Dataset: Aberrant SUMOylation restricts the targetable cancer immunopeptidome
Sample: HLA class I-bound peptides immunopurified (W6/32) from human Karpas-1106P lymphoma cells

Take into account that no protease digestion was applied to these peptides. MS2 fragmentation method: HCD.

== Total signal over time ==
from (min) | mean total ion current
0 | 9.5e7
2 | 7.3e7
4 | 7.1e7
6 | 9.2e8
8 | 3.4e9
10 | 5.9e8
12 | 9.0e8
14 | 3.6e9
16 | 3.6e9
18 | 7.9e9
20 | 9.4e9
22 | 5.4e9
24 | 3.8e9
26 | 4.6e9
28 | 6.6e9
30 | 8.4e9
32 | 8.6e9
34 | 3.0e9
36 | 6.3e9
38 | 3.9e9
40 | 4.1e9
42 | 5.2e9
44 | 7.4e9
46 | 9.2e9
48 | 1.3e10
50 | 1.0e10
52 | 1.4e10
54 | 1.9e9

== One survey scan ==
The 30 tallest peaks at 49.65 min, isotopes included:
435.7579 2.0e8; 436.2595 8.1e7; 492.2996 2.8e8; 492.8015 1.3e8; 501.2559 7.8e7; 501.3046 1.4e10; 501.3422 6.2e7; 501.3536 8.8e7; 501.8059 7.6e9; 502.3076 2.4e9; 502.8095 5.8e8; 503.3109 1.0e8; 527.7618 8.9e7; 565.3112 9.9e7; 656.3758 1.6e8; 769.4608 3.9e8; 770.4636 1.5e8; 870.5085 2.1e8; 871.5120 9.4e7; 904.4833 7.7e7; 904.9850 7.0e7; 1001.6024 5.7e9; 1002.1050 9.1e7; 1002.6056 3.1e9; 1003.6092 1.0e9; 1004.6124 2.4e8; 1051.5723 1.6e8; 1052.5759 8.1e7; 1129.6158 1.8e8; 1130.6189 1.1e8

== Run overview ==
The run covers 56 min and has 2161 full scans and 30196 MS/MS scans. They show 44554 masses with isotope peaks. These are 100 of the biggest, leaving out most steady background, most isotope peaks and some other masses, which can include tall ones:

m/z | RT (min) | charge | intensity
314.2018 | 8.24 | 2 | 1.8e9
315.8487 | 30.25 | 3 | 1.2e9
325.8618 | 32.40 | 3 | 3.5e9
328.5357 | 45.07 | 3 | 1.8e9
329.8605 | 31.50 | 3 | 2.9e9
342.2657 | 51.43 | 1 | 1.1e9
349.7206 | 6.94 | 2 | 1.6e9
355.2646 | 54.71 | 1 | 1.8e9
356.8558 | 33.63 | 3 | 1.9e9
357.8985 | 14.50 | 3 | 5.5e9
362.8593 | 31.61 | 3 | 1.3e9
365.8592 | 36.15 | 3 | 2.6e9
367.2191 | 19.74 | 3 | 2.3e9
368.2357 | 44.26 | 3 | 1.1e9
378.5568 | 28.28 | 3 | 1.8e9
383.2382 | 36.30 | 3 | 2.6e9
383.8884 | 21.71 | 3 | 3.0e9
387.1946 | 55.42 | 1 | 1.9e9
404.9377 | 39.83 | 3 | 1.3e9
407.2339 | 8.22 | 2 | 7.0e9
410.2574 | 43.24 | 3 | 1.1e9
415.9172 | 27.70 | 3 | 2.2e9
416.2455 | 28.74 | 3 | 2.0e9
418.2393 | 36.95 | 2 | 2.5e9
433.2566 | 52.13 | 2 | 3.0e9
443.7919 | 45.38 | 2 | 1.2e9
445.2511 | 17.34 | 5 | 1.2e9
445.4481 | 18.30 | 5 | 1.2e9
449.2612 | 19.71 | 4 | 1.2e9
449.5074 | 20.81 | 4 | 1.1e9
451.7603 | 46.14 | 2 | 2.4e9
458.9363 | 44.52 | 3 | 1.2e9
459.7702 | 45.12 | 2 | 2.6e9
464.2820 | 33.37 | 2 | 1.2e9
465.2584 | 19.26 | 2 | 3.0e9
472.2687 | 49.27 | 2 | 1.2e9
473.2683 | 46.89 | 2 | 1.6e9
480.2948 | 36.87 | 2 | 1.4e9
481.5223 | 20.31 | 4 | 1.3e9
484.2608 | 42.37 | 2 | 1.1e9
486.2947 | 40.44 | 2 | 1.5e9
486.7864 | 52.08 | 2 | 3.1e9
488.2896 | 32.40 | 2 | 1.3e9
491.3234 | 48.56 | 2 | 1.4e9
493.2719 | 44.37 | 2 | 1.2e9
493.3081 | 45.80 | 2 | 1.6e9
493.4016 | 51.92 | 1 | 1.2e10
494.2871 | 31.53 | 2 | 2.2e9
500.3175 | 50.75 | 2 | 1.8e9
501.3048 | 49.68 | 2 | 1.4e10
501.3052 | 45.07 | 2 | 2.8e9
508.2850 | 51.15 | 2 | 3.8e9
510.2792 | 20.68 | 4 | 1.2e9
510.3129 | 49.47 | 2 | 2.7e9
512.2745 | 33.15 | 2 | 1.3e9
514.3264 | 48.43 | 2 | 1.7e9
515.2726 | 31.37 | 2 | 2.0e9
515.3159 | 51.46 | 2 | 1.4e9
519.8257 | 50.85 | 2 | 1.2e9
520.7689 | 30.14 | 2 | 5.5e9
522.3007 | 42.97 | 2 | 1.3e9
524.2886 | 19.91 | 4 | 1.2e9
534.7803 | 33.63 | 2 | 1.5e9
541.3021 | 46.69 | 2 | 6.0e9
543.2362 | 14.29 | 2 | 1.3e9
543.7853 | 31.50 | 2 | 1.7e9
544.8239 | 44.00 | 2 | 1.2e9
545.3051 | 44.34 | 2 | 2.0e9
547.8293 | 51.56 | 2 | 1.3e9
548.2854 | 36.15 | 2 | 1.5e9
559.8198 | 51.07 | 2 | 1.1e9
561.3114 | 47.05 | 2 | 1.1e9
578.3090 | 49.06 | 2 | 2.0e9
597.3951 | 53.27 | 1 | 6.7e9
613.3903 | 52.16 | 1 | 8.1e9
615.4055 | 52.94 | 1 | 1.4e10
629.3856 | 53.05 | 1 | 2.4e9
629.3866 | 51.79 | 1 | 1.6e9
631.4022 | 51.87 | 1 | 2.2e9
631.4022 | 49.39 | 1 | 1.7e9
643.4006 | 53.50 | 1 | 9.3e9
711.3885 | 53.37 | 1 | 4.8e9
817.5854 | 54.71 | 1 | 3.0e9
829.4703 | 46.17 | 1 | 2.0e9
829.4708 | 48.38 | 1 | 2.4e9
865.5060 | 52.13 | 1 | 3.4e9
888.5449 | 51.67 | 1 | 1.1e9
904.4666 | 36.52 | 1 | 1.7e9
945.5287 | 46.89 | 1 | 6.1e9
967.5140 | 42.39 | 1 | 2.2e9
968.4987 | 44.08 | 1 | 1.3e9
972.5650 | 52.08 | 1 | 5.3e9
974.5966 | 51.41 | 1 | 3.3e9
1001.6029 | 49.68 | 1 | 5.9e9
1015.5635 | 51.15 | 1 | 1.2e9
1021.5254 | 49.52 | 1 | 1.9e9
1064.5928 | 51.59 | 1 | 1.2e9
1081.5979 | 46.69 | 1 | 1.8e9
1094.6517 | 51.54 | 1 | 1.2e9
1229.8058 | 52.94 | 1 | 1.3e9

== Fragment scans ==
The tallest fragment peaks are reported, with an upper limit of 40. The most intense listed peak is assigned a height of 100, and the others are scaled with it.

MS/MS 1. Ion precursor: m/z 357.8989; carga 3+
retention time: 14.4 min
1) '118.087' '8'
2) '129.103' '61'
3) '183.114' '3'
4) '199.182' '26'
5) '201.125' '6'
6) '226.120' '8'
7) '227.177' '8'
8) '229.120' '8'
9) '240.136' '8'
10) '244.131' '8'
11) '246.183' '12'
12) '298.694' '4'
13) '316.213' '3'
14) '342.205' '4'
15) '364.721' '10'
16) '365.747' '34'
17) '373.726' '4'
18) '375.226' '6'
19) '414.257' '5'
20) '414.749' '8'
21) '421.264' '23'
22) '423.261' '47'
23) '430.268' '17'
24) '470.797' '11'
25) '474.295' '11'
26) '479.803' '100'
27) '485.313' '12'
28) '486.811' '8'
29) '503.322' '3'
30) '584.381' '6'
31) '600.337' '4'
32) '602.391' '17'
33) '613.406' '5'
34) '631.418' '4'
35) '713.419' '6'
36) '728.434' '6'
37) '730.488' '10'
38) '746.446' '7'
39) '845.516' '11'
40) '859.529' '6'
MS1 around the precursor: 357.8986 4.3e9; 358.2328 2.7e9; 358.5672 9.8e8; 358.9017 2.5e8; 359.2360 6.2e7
Proposed peptides:
#1 ILDKKVEKV (very strong, 99%)
Source protein: Heat shock protein HSP 90-beta (HSP90AB1, P08238) (or a close relative)
Identified fragments: 118.09 (y1 +V), 246.18 (y2 +K), 375.23 (y3 +E), 474.30 (y4 +V), 602.39 (y5 +K), 730.49 (y6 +K), 365.75 (y6(2+)), 845.52 (y7 +D), 423.26 (y7(2+)), 479.80 (y8(2+) +L), 227.18 (b2 +IL), 342.21 (b3 +D), 584.38 (y5-18), 414.26 (y7-18(2+)), 414.75 (y7-17(2+)), 470.80 (y8-18(2+)), 199.18 (a2), 201.13 (int LD-28), 229.12 (int LD), 244.13 (int DK), 485.31 (int LDKK)

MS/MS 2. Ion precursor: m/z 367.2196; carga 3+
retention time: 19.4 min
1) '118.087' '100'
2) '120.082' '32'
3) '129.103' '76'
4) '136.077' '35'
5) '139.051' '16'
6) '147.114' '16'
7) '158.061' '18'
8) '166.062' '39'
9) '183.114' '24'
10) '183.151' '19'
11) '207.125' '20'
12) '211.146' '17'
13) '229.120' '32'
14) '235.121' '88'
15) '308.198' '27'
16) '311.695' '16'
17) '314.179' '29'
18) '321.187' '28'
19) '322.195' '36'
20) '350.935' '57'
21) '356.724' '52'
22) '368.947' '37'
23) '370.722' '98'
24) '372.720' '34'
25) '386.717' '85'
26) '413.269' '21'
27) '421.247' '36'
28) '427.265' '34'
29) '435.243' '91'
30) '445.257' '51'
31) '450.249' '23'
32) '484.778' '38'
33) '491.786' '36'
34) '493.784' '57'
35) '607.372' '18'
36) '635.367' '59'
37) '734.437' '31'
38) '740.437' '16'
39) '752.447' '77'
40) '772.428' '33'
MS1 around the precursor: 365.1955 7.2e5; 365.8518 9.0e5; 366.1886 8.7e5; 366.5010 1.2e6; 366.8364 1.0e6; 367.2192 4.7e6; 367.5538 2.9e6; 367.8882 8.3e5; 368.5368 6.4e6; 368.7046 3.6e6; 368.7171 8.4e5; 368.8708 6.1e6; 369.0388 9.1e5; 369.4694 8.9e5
Proposed peptides:
#1 LPHHRVIEV (very strong, 99%)
Source protein: BOS complex subunit NOMO1 (NOMO1, Q15155) (or a close relative)
Identified fragments: 118.09 (y1 +V), 308.20 (y5(2+)), 752.45 (y6 +H), 445.26 (y7(2+) +H), 493.78 (y8(2+) +P), 211.15 (b2 +LP), 321.19 (b5(2+) +HHR), 740.44 (b6 +V), 370.72 (b6(2+)), 427.27 (b7(2+) +I), 491.79 (b8(2+) +E), 229.12 (y2-18), 734.44 (y6-18), 484.78 (y8-18(2+)), 183.15 (a2)

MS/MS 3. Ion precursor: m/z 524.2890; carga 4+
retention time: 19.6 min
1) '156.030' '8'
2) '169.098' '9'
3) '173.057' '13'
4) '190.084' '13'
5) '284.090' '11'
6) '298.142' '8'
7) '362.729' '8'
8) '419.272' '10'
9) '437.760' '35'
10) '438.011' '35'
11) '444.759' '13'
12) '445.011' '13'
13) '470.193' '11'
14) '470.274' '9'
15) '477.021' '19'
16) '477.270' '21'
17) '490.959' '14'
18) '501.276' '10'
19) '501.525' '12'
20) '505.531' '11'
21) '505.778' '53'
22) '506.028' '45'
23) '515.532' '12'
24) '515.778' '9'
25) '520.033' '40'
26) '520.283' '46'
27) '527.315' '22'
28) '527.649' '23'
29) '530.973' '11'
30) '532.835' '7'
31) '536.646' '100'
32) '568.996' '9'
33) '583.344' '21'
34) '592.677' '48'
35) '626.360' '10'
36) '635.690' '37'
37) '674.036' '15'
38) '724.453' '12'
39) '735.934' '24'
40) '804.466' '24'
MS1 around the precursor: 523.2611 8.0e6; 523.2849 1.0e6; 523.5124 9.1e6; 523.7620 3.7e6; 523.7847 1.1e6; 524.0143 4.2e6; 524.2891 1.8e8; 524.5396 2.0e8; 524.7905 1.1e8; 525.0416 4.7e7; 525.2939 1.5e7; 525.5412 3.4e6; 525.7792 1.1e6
Proposed peptides:
#1 IQRTPKIQVYSRHPAENG (strong, 90%)
Source protein: Beta-2-microglobulin (B2M, P61769)
Identified fragments: 190.08 (y2 +NG), 724.45 (b6), 362.73 (b6(2+)), 419.27 (b7(2+) +I), 532.84 (b9(2+) +QV), 735.93 (b12(2+) +YSR), 490.96 (b12(3+)), 804.47 (b13(2+) +H), 536.65 (b13(3+)), 569.00 (b14(3+) +P), 592.68 (b15(3+) +A), 635.69 (b16(3+) +E), 173.06 (y2-17), 470.19 (y5-17), 520.03 (p-17(4+)), 169.10 (int PA), 298.14 (int PAE), 520.28 (p-17(4+)+i)

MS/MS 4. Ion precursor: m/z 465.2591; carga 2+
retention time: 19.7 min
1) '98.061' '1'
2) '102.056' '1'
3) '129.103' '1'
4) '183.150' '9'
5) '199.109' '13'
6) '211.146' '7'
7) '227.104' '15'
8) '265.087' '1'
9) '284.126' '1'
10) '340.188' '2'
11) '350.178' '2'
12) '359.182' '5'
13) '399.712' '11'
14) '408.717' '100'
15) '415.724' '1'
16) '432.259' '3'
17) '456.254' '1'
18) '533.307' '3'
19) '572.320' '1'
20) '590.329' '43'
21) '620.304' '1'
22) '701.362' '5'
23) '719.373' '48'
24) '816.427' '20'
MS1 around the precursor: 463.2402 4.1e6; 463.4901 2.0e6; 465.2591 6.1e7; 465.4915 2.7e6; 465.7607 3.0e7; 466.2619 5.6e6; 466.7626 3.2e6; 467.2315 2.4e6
Proposed peptides:
#1 LPEGTGRTV (very strong, 99%)
Source protein: Polyunsaturated fatty acid lipoxygenase ALOX15 (ALOX15, P16050)
Identified fragments: 432.26 (y4), 533.31 (y5 +T), 590.33 (y6 +G), 719.37 (y7 +E), 816.43 (y8 +P), 408.72 (y8(2+)), 211.15 (b2 +LP), 340.19 (b3 +E), 572.32 (y6-18), 701.36 (y7-18), 399.71 (y8-18(2+)), 183.15 (a2), 456.25 (p-18(2+)), 199.11 (int PE-28), 227.10 (int PE), 284.13 (int PEG), 102.06 (imm(E))

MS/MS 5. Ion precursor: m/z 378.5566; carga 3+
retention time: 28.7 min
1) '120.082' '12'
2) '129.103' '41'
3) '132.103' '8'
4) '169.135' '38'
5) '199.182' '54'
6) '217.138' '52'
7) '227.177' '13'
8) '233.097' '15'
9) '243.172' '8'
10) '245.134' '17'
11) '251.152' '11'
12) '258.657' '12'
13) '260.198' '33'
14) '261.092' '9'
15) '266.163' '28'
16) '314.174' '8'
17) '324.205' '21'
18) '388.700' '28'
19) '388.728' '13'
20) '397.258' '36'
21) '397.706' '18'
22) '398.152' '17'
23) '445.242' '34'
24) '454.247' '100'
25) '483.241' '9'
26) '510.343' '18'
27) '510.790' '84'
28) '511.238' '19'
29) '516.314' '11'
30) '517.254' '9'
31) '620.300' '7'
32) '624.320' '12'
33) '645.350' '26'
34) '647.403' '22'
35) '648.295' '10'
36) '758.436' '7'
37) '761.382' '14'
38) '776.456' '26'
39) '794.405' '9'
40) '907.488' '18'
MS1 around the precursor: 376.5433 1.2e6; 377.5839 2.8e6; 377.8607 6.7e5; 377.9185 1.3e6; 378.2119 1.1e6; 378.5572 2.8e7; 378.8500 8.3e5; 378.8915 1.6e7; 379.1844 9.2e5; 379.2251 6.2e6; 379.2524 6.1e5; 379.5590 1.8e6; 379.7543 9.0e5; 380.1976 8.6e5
Proposed peptides:
#1 ILMEHIHKL (very strong, 99%)
Source protein: Large ribosomal subunit protein eL19 (RPL19, P84098)
Identified fragments: 132.10 (y1 +L), 260.20 (y2 +K), 397.26 (y3 +H), 510.34 (y4 +I), 647.40 (y5 +H), 324.21 (y5(2+)), 388.73 (y6(2+) +E), 907.49 (y7 +M), 454.25 (y7(2+)), 510.79 (y8(2+) +L), 227.18 (b2 +IL), 624.32 (b5 +MEH), 243.17 (y2-17), 758.44 (y6-18), 445.24 (y7-18(2+)), 199.18 (a2), 217.14 (int LM-28), 233.10 (int ME-28), 245.13 (int LM), 251.15 (int HI), 261.09 (int ME), 266.16 (int HK), 398.15 (int MEH), 511.24 (int LMEH), 517.25 (int EHIH)

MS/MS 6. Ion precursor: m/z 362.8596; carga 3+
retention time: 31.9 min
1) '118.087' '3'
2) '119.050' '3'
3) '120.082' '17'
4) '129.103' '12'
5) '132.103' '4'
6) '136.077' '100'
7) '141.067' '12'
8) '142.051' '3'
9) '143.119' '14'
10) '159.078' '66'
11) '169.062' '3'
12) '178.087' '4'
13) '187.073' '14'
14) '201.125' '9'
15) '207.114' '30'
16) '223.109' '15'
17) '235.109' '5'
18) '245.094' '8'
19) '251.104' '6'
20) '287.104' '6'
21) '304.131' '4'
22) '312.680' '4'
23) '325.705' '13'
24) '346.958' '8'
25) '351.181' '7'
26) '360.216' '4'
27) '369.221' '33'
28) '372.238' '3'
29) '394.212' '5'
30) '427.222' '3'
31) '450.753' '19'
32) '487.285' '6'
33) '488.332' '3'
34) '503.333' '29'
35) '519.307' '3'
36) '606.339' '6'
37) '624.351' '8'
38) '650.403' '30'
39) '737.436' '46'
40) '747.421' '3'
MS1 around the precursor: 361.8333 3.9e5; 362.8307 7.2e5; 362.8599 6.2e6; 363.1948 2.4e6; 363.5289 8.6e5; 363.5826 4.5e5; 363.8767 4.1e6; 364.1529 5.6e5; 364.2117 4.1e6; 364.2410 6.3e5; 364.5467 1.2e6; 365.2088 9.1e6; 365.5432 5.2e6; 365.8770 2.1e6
Proposed peptides:
#1 DAYSFSRKI (very strong, 99%)
Source protein: Condensin complex subunit 1 (NCAPD2, Q15021)
Identified fragments: 132.10 (y1 +I), 503.33 (y4 +SRK), 650.40 (y5 +F), 325.71 (y5(2+)), 737.44 (y6 +S), 369.22 (y6(2+)), 450.75 (y7(2+) +Y), 187.07 (b2 +DA), 360.22 (y6-18(2+)), 169.06 (b2-18), 159.08 (a2), 207.11 (int AY-28), 223.11 (int YS-28), 235.11 (int AY), 251.10 (int YS), 372.24 (int SRK), 519.31 (int FSRK), 120.08 (imm(F)), 136.08 (imm(Y))

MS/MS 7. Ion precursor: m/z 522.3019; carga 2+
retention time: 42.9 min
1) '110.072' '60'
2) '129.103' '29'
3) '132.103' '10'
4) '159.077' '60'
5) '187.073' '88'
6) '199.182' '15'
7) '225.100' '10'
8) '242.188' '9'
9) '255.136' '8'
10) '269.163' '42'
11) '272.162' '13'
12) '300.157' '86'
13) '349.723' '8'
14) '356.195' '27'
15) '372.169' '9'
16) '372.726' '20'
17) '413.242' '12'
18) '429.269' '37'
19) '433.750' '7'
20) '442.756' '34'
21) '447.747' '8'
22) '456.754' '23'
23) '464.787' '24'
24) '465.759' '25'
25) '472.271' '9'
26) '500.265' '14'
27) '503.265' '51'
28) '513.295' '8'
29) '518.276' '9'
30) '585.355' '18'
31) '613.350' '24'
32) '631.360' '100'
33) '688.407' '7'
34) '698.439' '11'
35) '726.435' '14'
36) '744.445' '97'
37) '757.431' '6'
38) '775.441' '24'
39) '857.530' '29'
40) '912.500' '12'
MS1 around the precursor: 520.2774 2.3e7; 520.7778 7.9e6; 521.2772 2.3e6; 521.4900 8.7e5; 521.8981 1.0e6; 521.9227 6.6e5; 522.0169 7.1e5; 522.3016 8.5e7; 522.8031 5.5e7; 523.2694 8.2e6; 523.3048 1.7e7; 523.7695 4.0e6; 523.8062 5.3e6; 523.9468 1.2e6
Proposed peptides:
#1 DALLKFSHI (very strong, 99%)
Source protein: Bax inhibitor 1 (TMBIM6, P55061)
Identified fragments: 132.10 (y1 +I), 269.16 (y2 +H), 356.20 (y3 +S), 503.27 (y4 +F), 631.36 (y5 +K), 744.45 (y6 +L), 372.73 (y6(2+)), 857.53 (y7 +L), 429.27 (y7(2+)), 464.79 (y8(2+) +A), 187.07 (b2 +DA), 300.16 (b3 +L), 413.24 (b4 +L), 688.41 (b6 +KF), 775.44 (b7 +S), 912.50 (b8 +H), 456.75 (b8(2+)), 613.35 (y5-18), 726.44 (y6-18), 757.43 (b7-18), 447.75 (b8-18(2+)), 159.08 (a2), 272.16 (a3), 513.30 (p-18(2+)), 225.10 (int SH), 242.19 (int LK), 372.17 (int FSH), 500.27 (int KFSH), 110.07 (imm(H))

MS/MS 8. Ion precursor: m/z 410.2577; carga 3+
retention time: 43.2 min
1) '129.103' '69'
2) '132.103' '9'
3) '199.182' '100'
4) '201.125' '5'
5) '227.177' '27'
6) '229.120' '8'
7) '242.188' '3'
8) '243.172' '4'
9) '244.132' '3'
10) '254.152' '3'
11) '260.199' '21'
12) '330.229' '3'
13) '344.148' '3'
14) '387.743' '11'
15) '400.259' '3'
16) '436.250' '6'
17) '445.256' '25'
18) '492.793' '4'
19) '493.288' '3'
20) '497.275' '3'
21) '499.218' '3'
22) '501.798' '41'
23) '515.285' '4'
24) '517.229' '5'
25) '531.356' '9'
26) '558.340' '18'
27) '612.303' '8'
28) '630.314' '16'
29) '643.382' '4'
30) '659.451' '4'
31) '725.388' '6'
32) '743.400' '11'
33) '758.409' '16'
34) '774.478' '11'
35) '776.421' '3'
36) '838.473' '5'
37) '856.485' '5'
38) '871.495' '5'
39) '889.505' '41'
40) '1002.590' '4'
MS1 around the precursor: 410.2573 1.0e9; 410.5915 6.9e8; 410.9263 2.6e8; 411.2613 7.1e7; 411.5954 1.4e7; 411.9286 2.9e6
Proposed peptides:
#1 LLIDDKGTIKL (very strong, 99%)
Source protein: Cyclin-dependent kinase 1 (CDK1, P06493)
Identified fragments: 132.10 (y1 +L), 260.20 (y2 +K), 531.36 (y5 +GTI), 659.45 (y6 +K), 330.23 (y6(2+)), 774.48 (y7 +D), 387.74 (y7(2+)), 889.51 (y8 +D), 445.26 (y8(2+)), 1002.59 (y9 +I), 501.80 (y9(2+)), 558.34 (y10(2+) +L), 227.18 (b2 +LL), 856.49 (b8), 242.19 (y2-18), 243.17 (y2-17), 871.50 (y8-18), 436.25 (y8-18(2+)), 492.79 (y9-18(2+)), 493.29 (y9-17(2+)), 838.47 (b8-18), 199.18 (a2), 201.13 (int ID-28), 229.12 (int ID), 244.13 (int DK), 344.15 (int IDD), 400.26 (int KGTI)

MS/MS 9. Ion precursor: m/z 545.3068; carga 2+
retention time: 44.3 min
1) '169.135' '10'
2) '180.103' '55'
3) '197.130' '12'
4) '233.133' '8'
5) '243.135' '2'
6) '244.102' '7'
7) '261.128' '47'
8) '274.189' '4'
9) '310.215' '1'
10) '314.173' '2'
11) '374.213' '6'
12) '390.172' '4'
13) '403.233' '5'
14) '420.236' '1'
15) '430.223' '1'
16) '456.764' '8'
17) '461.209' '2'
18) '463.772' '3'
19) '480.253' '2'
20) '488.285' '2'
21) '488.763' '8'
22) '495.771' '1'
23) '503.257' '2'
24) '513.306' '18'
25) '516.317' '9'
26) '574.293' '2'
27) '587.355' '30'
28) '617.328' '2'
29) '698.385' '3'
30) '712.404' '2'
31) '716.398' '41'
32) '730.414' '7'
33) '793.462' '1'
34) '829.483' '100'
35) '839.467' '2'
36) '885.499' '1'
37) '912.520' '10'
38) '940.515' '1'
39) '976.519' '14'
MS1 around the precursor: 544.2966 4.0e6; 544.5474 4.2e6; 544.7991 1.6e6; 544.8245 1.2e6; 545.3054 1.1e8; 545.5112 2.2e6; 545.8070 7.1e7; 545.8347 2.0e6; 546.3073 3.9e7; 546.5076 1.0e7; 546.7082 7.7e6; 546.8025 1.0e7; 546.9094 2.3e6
Proposed peptides:
#1 IM(+15.99)LEALERV (very strong, 99%)
Source protein: Putative small nuclear ribonucleoprotein G-like protein 15 (SNRPGP15, A8MWD9) (or a close relative)
Identified fragments: 274.19 (y2 +RV), 403.23 (y3 +E), 516.32 (y4 +L), 587.36 (y5 +A), 716.40 (y6 +E), 829.48 (y7 +L), 976.52 (y8 +M(+15.99)), 488.76 (y8(2+)), 261.13 (b2 +IM(+15.99)), 374.21 (b3 +L), 503.26 (b4 +E), 574.29 (b5 +A), 698.39 (y6-18), 912.52 (y8-64), 456.76 (y8-64(2+)), 480.25 (y8-17(2+)), 197.13 (b2-64), 310.22 (b3-64), 233.13 (a2), 513.31 (p-64(2+)), 243.14 (int LE), 314.17 (int LEA), 390.17 (int M(+15.99)LE), 461.21 (int M(+15.99)LEA)

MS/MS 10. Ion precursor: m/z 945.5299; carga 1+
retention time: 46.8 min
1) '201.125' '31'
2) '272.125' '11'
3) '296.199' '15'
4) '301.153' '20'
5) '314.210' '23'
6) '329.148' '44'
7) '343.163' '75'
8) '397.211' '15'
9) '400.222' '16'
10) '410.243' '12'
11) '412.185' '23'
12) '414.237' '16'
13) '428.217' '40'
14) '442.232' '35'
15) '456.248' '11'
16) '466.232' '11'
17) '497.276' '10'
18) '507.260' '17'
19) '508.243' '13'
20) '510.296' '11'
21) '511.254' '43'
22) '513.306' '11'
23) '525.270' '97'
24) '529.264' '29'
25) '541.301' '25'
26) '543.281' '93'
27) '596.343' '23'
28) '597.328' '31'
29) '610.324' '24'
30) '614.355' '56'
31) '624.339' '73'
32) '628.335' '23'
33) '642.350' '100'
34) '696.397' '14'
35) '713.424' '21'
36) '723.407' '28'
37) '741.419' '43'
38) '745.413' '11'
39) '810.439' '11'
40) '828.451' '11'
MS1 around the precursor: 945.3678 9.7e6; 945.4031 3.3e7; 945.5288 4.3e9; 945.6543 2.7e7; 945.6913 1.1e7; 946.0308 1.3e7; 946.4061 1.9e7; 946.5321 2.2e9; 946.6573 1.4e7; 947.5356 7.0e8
Proposed peptides:
#1 SLLGGDVVSV (very strong, 99%)
Source protein: TSC22 domain family protein 3 (TSC22D3, Q99576)
Identified fragments: 745.41 (y8), 201.13 (b2 +SL), 314.21 (b3 +L), 543.28 (b6 +GGD), 642.35 (b7 +V), 741.42 (b8 +V), 828.45 (b9 +S), 410.24 (b5-18), 525.27 (b6-18), 624.34 (b7-18), 723.41 (b8-18), 810.44 (b9-18), 614.36 (a7), 713.42 (a8), 272.13 (int GDV), 329.15 (int GGDV), 343.16 (int LGGD)

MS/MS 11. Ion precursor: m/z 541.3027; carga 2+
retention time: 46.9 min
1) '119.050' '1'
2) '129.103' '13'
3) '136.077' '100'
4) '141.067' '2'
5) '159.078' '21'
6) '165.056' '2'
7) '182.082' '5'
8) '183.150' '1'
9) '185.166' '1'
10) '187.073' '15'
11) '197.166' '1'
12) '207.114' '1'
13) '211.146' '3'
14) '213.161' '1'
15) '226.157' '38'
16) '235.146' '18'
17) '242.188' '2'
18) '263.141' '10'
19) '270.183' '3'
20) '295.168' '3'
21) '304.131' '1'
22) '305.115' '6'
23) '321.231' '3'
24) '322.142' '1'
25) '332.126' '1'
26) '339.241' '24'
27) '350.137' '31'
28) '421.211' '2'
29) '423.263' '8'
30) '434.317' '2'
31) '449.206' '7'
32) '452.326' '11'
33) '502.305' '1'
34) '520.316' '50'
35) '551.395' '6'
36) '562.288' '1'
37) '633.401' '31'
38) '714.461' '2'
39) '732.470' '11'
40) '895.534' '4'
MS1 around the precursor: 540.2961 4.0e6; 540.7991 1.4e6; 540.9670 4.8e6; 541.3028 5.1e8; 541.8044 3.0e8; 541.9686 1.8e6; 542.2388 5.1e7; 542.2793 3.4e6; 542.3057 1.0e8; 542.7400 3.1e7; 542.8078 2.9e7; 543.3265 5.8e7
Proposed peptides:
#1 DAYVLPKLY (very strong, 99%)
Source protein: Putative ribosomal protein eS26-like (RPS26P11, Q5JNZ5) (or a close relative)
Identified fragments: 182.08 (y1 +Y), 295.17 (y2 +L), 423.26 (y3 +K), 520.32 (y4 +P), 633.40 (y5 +L), 732.47 (y6 +V), 895.53 (y7 +Y), 187.07 (b2 +DA), 350.14 (b3 +Y), 449.21 (b4 +V), 562.29 (b5 +L), 502.31 (y4-18), 332.13 (b3-18), 159.08 (a2), 322.14 (a3), 421.21 (a4), 183.15 (int LP-28), 185.17 (int VL-28), 211.15 (int LP), 213.16 (int VL), 226.16 (int PK), 235.15 (int YV-28), 242.19 (int KL), 263.14 (int YV), 339.24 (int LPK), 452.33 (int LPKL), 136.08 (imm(Y))

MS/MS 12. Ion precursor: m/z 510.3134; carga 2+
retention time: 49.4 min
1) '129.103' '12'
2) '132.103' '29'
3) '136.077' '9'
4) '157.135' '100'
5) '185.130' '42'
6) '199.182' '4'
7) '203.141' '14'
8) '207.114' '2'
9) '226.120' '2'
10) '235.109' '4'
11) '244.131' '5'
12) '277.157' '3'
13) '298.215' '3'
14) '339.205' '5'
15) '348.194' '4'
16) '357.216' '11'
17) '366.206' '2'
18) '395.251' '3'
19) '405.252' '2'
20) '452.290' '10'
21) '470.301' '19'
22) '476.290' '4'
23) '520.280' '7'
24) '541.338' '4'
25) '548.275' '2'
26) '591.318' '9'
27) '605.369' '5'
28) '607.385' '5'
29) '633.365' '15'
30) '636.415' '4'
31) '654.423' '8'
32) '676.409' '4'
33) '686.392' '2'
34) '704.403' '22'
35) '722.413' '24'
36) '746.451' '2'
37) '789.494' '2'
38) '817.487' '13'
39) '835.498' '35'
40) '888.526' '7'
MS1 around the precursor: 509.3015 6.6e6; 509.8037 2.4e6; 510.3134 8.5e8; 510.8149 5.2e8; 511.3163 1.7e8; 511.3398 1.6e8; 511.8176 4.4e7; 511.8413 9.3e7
Proposed peptides:
#1 ALLDKLYAL (very strong, 99%)
Source protein: U3 small nucleolar ribonucleoprotein protein IMP3 (IMP3, Q9NV31)
Identified fragments: 132.10 (y1 +L), 203.14 (y2 +A), 366.21 (y3 +Y), 607.39 (y5 +KL), 722.41 (y6 +D), 835.50 (y7 +L), 185.13 (b2 +AL), 298.22 (b3 +L), 541.34 (b5 +DK), 654.42 (b6 +L), 817.49 (b7 +Y), 888.53 (b8 +A), 348.19 (y3-18), 704.40 (y6-18), 636.42 (b6-18), 157.14 (a2), 789.49 (a7), 207.11 (int YA-28), 235.11 (int YA), 244.13 (int DK), 277.16 (int LY), 357.22 (int LDK), 405.25 (int KLY), 470.30 (int LLDK), 476.29 (int KLYA), 520.28 (int DKLY), 136.08 (imm(Y))

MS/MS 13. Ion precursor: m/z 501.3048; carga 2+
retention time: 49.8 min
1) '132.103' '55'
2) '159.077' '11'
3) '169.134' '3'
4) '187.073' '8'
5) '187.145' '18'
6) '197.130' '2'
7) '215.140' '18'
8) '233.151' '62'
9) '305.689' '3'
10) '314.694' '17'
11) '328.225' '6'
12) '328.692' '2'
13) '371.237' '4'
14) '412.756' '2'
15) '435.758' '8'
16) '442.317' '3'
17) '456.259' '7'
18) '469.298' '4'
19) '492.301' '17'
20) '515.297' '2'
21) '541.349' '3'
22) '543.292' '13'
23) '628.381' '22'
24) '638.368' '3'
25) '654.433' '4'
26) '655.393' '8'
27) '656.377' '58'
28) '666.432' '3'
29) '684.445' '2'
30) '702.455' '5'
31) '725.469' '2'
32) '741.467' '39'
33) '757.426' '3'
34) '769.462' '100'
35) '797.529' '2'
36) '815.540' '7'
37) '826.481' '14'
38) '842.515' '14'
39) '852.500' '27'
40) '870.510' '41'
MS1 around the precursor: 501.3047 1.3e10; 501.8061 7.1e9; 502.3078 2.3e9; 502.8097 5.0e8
Proposed peptides:
#1 DALRSILTI (very strong, 99%)
Source protein: Methionine--tRNA ligase, cytoplasmic (MARS1, P56192)
Identified fragments: 132.10 (y1 +I), 233.15 (y2 +T), 702.46 (y6), 815.54 (y7 +L), 187.07 (b2 +DA), 456.26 (b4 +LR), 543.29 (b5 +S), 656.38 (b6 +I), 328.69 (b6(2+)), 769.46 (b7 +L), 870.51 (b8 +T), 435.76 (b8(2+)), 215.14 (y2-18), 328.23 (y3-18), 684.45 (y6-18), 797.53 (y7-18), 638.37 (b6-18), 852.50 (b8-18), 159.08 (a2), 515.30 (a5), 628.38 (a6), 741.47 (a7), 842.52 (a8), 492.30 (p-18(2+))

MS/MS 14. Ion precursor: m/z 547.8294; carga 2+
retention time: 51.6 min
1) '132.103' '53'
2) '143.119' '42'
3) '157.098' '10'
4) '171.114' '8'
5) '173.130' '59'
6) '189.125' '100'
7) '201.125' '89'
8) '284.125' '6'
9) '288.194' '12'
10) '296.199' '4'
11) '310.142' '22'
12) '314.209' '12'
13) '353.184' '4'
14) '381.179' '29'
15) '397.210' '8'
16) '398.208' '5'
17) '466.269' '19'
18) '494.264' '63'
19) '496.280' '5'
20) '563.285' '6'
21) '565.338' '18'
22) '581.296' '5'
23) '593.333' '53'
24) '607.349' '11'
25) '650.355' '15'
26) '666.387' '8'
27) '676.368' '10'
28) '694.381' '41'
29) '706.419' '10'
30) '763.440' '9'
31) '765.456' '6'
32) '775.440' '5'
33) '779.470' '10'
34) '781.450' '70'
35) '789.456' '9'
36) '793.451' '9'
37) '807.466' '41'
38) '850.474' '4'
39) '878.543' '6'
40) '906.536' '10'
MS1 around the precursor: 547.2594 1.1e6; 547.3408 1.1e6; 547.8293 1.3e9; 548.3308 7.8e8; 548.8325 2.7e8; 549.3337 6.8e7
Proposed peptides:
#1 SLLPPDALVGL (very strong, 99%)
Source protein: Protein transport protein Sec23B (SEC23B, Q15437)
Identified fragments: 132.10 (y1 +L), 189.13 (y2 +G), 288.19 (y3 +V), 781.45 (y8), 201.13 (b2 +SL), 314.21 (b3 +L), 694.38 (b7), 807.47 (b8 +L), 906.54 (b9 +V), 171.11 (y2-18), 666.39 (y7-18), 763.44 (y8-18), 296.20 (b3-18), 676.37 (b7-18), 789.46 (b8-18), 173.13 (a2), 779.47 (a8), 878.54 (a9), 157.10 (int VG), 284.13 (int PDA), 310.14 (int PPD), 381.18 (int PPDA), 397.21 (int PDAL), 494.26 (int PPDAL), 496.28 (int PDALV), 593.33 (int PPDALV)

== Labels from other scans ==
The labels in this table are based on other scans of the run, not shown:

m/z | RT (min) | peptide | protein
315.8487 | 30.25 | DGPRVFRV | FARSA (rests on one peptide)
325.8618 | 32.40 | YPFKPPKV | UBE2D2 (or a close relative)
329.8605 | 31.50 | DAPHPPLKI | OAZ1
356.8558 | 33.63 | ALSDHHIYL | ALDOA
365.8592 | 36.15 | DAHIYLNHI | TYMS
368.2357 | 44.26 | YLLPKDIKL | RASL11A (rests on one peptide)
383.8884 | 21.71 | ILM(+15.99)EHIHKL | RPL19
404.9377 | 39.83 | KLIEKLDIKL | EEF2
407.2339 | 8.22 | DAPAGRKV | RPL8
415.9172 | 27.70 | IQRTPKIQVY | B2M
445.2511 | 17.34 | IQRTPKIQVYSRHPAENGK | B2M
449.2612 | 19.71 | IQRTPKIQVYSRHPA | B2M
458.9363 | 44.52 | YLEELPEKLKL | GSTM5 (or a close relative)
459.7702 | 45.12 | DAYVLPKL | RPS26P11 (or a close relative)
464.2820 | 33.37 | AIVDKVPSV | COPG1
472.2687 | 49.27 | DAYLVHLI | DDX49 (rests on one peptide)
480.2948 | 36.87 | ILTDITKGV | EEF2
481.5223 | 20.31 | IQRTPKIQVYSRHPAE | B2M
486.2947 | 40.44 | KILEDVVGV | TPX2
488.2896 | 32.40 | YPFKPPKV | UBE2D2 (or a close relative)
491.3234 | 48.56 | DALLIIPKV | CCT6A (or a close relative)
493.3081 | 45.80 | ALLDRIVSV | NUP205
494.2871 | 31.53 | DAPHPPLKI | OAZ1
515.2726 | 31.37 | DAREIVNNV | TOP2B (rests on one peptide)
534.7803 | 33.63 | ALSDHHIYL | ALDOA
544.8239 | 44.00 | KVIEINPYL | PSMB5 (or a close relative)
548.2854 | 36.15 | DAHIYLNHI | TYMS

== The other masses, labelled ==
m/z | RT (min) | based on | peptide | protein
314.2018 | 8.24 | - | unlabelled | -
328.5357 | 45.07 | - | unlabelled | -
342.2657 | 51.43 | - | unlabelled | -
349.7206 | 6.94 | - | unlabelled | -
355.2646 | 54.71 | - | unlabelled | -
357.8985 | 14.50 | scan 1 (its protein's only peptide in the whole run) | ILDKKVEKV | HSP90AB1 (or a close relative) (rests on one peptide)
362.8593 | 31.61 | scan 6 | DAYSFSRKI | NCAPD2
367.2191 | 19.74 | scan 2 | LPHHRVIEV | NOMO1 (or a close relative)
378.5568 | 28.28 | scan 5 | ILMEHIHKL | RPL19
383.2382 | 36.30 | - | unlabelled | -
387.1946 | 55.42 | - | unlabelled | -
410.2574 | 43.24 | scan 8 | LLIDDKGTIKL | CDK1
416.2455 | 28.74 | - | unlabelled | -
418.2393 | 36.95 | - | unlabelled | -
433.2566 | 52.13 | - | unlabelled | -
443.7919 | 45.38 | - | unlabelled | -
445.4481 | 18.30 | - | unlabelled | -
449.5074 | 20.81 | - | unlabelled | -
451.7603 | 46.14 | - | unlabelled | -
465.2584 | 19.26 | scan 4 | LPEGTGRTV | ALOX15
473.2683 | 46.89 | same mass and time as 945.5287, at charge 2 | SLLGGDVVSV | TSC22D3
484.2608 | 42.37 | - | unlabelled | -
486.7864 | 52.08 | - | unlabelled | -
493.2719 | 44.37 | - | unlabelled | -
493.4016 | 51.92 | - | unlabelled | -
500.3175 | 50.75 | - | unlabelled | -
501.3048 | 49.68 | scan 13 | DALRSILTI | MARS1
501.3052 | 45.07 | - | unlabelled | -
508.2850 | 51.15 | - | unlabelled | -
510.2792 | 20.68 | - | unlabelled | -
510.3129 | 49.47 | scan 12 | ALLDKLYAL | IMP3
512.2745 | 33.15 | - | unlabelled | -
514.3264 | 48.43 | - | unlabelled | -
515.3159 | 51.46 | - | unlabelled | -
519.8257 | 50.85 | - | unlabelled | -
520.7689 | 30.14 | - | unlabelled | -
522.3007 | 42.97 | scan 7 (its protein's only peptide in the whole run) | DALLKFSHI | TMBIM6 (rests on one peptide)
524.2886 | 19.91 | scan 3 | IQRTPKIQVYSRHPAENG | B2M
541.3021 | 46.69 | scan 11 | DAYVLPKLY | RPS26P11 (or a close relative)
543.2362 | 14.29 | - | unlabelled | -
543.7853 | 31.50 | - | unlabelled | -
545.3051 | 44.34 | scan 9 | IM(+15.99)LEALERV | SNRPGP15 (or a close relative)
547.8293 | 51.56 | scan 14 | SLLPPDALVGL | SEC23B
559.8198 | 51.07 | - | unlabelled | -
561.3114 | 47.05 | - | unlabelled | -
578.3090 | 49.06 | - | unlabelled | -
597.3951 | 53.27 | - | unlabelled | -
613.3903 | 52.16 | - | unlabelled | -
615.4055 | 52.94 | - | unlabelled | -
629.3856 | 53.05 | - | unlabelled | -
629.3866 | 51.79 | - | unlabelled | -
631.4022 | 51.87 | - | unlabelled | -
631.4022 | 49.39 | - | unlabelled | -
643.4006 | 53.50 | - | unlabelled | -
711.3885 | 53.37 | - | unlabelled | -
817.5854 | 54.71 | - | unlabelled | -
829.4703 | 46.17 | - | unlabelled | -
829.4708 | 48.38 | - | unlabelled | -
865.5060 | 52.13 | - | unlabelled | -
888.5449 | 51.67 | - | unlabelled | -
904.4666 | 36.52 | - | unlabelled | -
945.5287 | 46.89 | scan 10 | SLLGGDVVSV | TSC22D3
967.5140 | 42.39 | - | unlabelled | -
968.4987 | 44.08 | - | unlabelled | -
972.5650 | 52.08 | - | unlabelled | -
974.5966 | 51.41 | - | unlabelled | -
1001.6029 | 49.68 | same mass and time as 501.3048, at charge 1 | DALRSILTI | MARS1
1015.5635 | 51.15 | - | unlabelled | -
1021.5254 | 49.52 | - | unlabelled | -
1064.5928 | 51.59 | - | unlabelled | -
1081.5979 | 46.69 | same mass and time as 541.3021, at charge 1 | DAYVLPKLY | RPS26P11 (or a close relative)
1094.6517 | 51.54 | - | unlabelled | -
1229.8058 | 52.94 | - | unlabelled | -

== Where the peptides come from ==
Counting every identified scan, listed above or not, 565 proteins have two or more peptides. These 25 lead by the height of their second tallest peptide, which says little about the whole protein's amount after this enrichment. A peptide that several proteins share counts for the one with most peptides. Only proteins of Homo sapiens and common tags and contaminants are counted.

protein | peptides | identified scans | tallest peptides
Putative ribosomal protein eS26-like (RPS26P11, Q5JNZ5) (or a close relative) | 7 | 12 | 6.0e9 2.6e9 2.9e8
Beta-2-microglobulin (B2M, P61769) | 207 | 287 | 2.2e9 1.3e9 1.2e9
Elongation factor 2 (EEF2, P13639) | 7 | 10 | 1.4e9 1.3e9 6.1e8
BOS complex subunit NOMO1 (NOMO1, Q15155) (or a close relative) | 5 | 8 | 2.3e9 5.2e8 1.3e8
Importin subunit alpha-1 (KPNA2, P52292) | 2 | 3 | 3.4e8 3.2e8
Thymidylate synthase (TYMS, P04818) | 4 | 9 | 2.6e9 2.9e8 2.7e7
Polyunsaturated fatty acid lipoxygenase ALOX15 (ALOX15, P16050) | 6 | 7 | 3.0e9 2.8e8 8.5e7
Large ribosomal subunit protein uL2 (RPL8, P62917) | 15 | 15 | 7.0e9 2.6e8 1.8e7
Glutathione S-transferase Mu 5 (GSTM5, P46439) (or a close relative) | 5 | 6 | 1.2e9 1.9e8 5.8e7
Coatomer subunit alpha (COPA, P53621) | 11 | 11 | 9.3e8 1.7e8 1.1e8
Probable ATP-dependent RNA helicase DDX5 (DDX5, P17844) | 2 | 3 | 2.2e8 1.7e8
Fermitin family homolog 3 (FERMT3, Q86UX7) | 2 | 2 | 3.3e8 1.7e8
C-myc promoter-binding protein (DENND4A, Q7Z401) | 4 | 4 | 4.5e8 1.6e8 2.1e7
Large ribosomal subunit protein eL19 (RPL19, P84098) | 10 | 18 | 3.0e9 1.5e8 1.1e8
TATA-binding protein-associated factor 172 (BTAF1, O14981) | 2 | 2 | 2.9e8 1.5e8
Splicing factor 3B subunit 4 (SF3B4, Q15427) | 2 | 2 | 1.8e8 1.4e8
Ubiquitin-like FUBI-ribosomal protein eS30 fusion protein (FAU, P62861) | 10 | 11 | 2.7e8 1.2e8 6.7e7
T-complex protein 1 subunit eta (CCT7, Q99832) | 4 | 4 | 1.8e8 1.2e8 2.9e7
Large ribosomal subunit protein uL1 (RPL10A, P62906) | 4 | 5 | 1.9e8 1.1e8 5.8e7
T-complex protein 1 subunit zeta (CCT6A, P40227) | 3 | 5 | 1.4e9 1.1e8 5.1e7
Heterogeneous nuclear ribonucleoprotein A1 (HNRNPA1, P09651) | 30 | 35 | 1.8e8 1.0e8 8.5e7
Large ribosomal subunit protein uL23 (RPL23A, P62750) | 15 | 15 | 1.6e8 9.8e7 2.3e7
Interferon regulatory factor 4 (IRF4, Q15306) | 3 | 3 | 3.9e8 9.7e7 5.7e7
Protein transport protein Sec23B (SEC23B, Q15437) | 2 | 2 | 1.3e9 9.6e7
Elongation factor 1-alpha 1 (EEF1A1, P68104) (or a close relative) | 19 | 25 | 2.1e8 9.2e7 4.5e7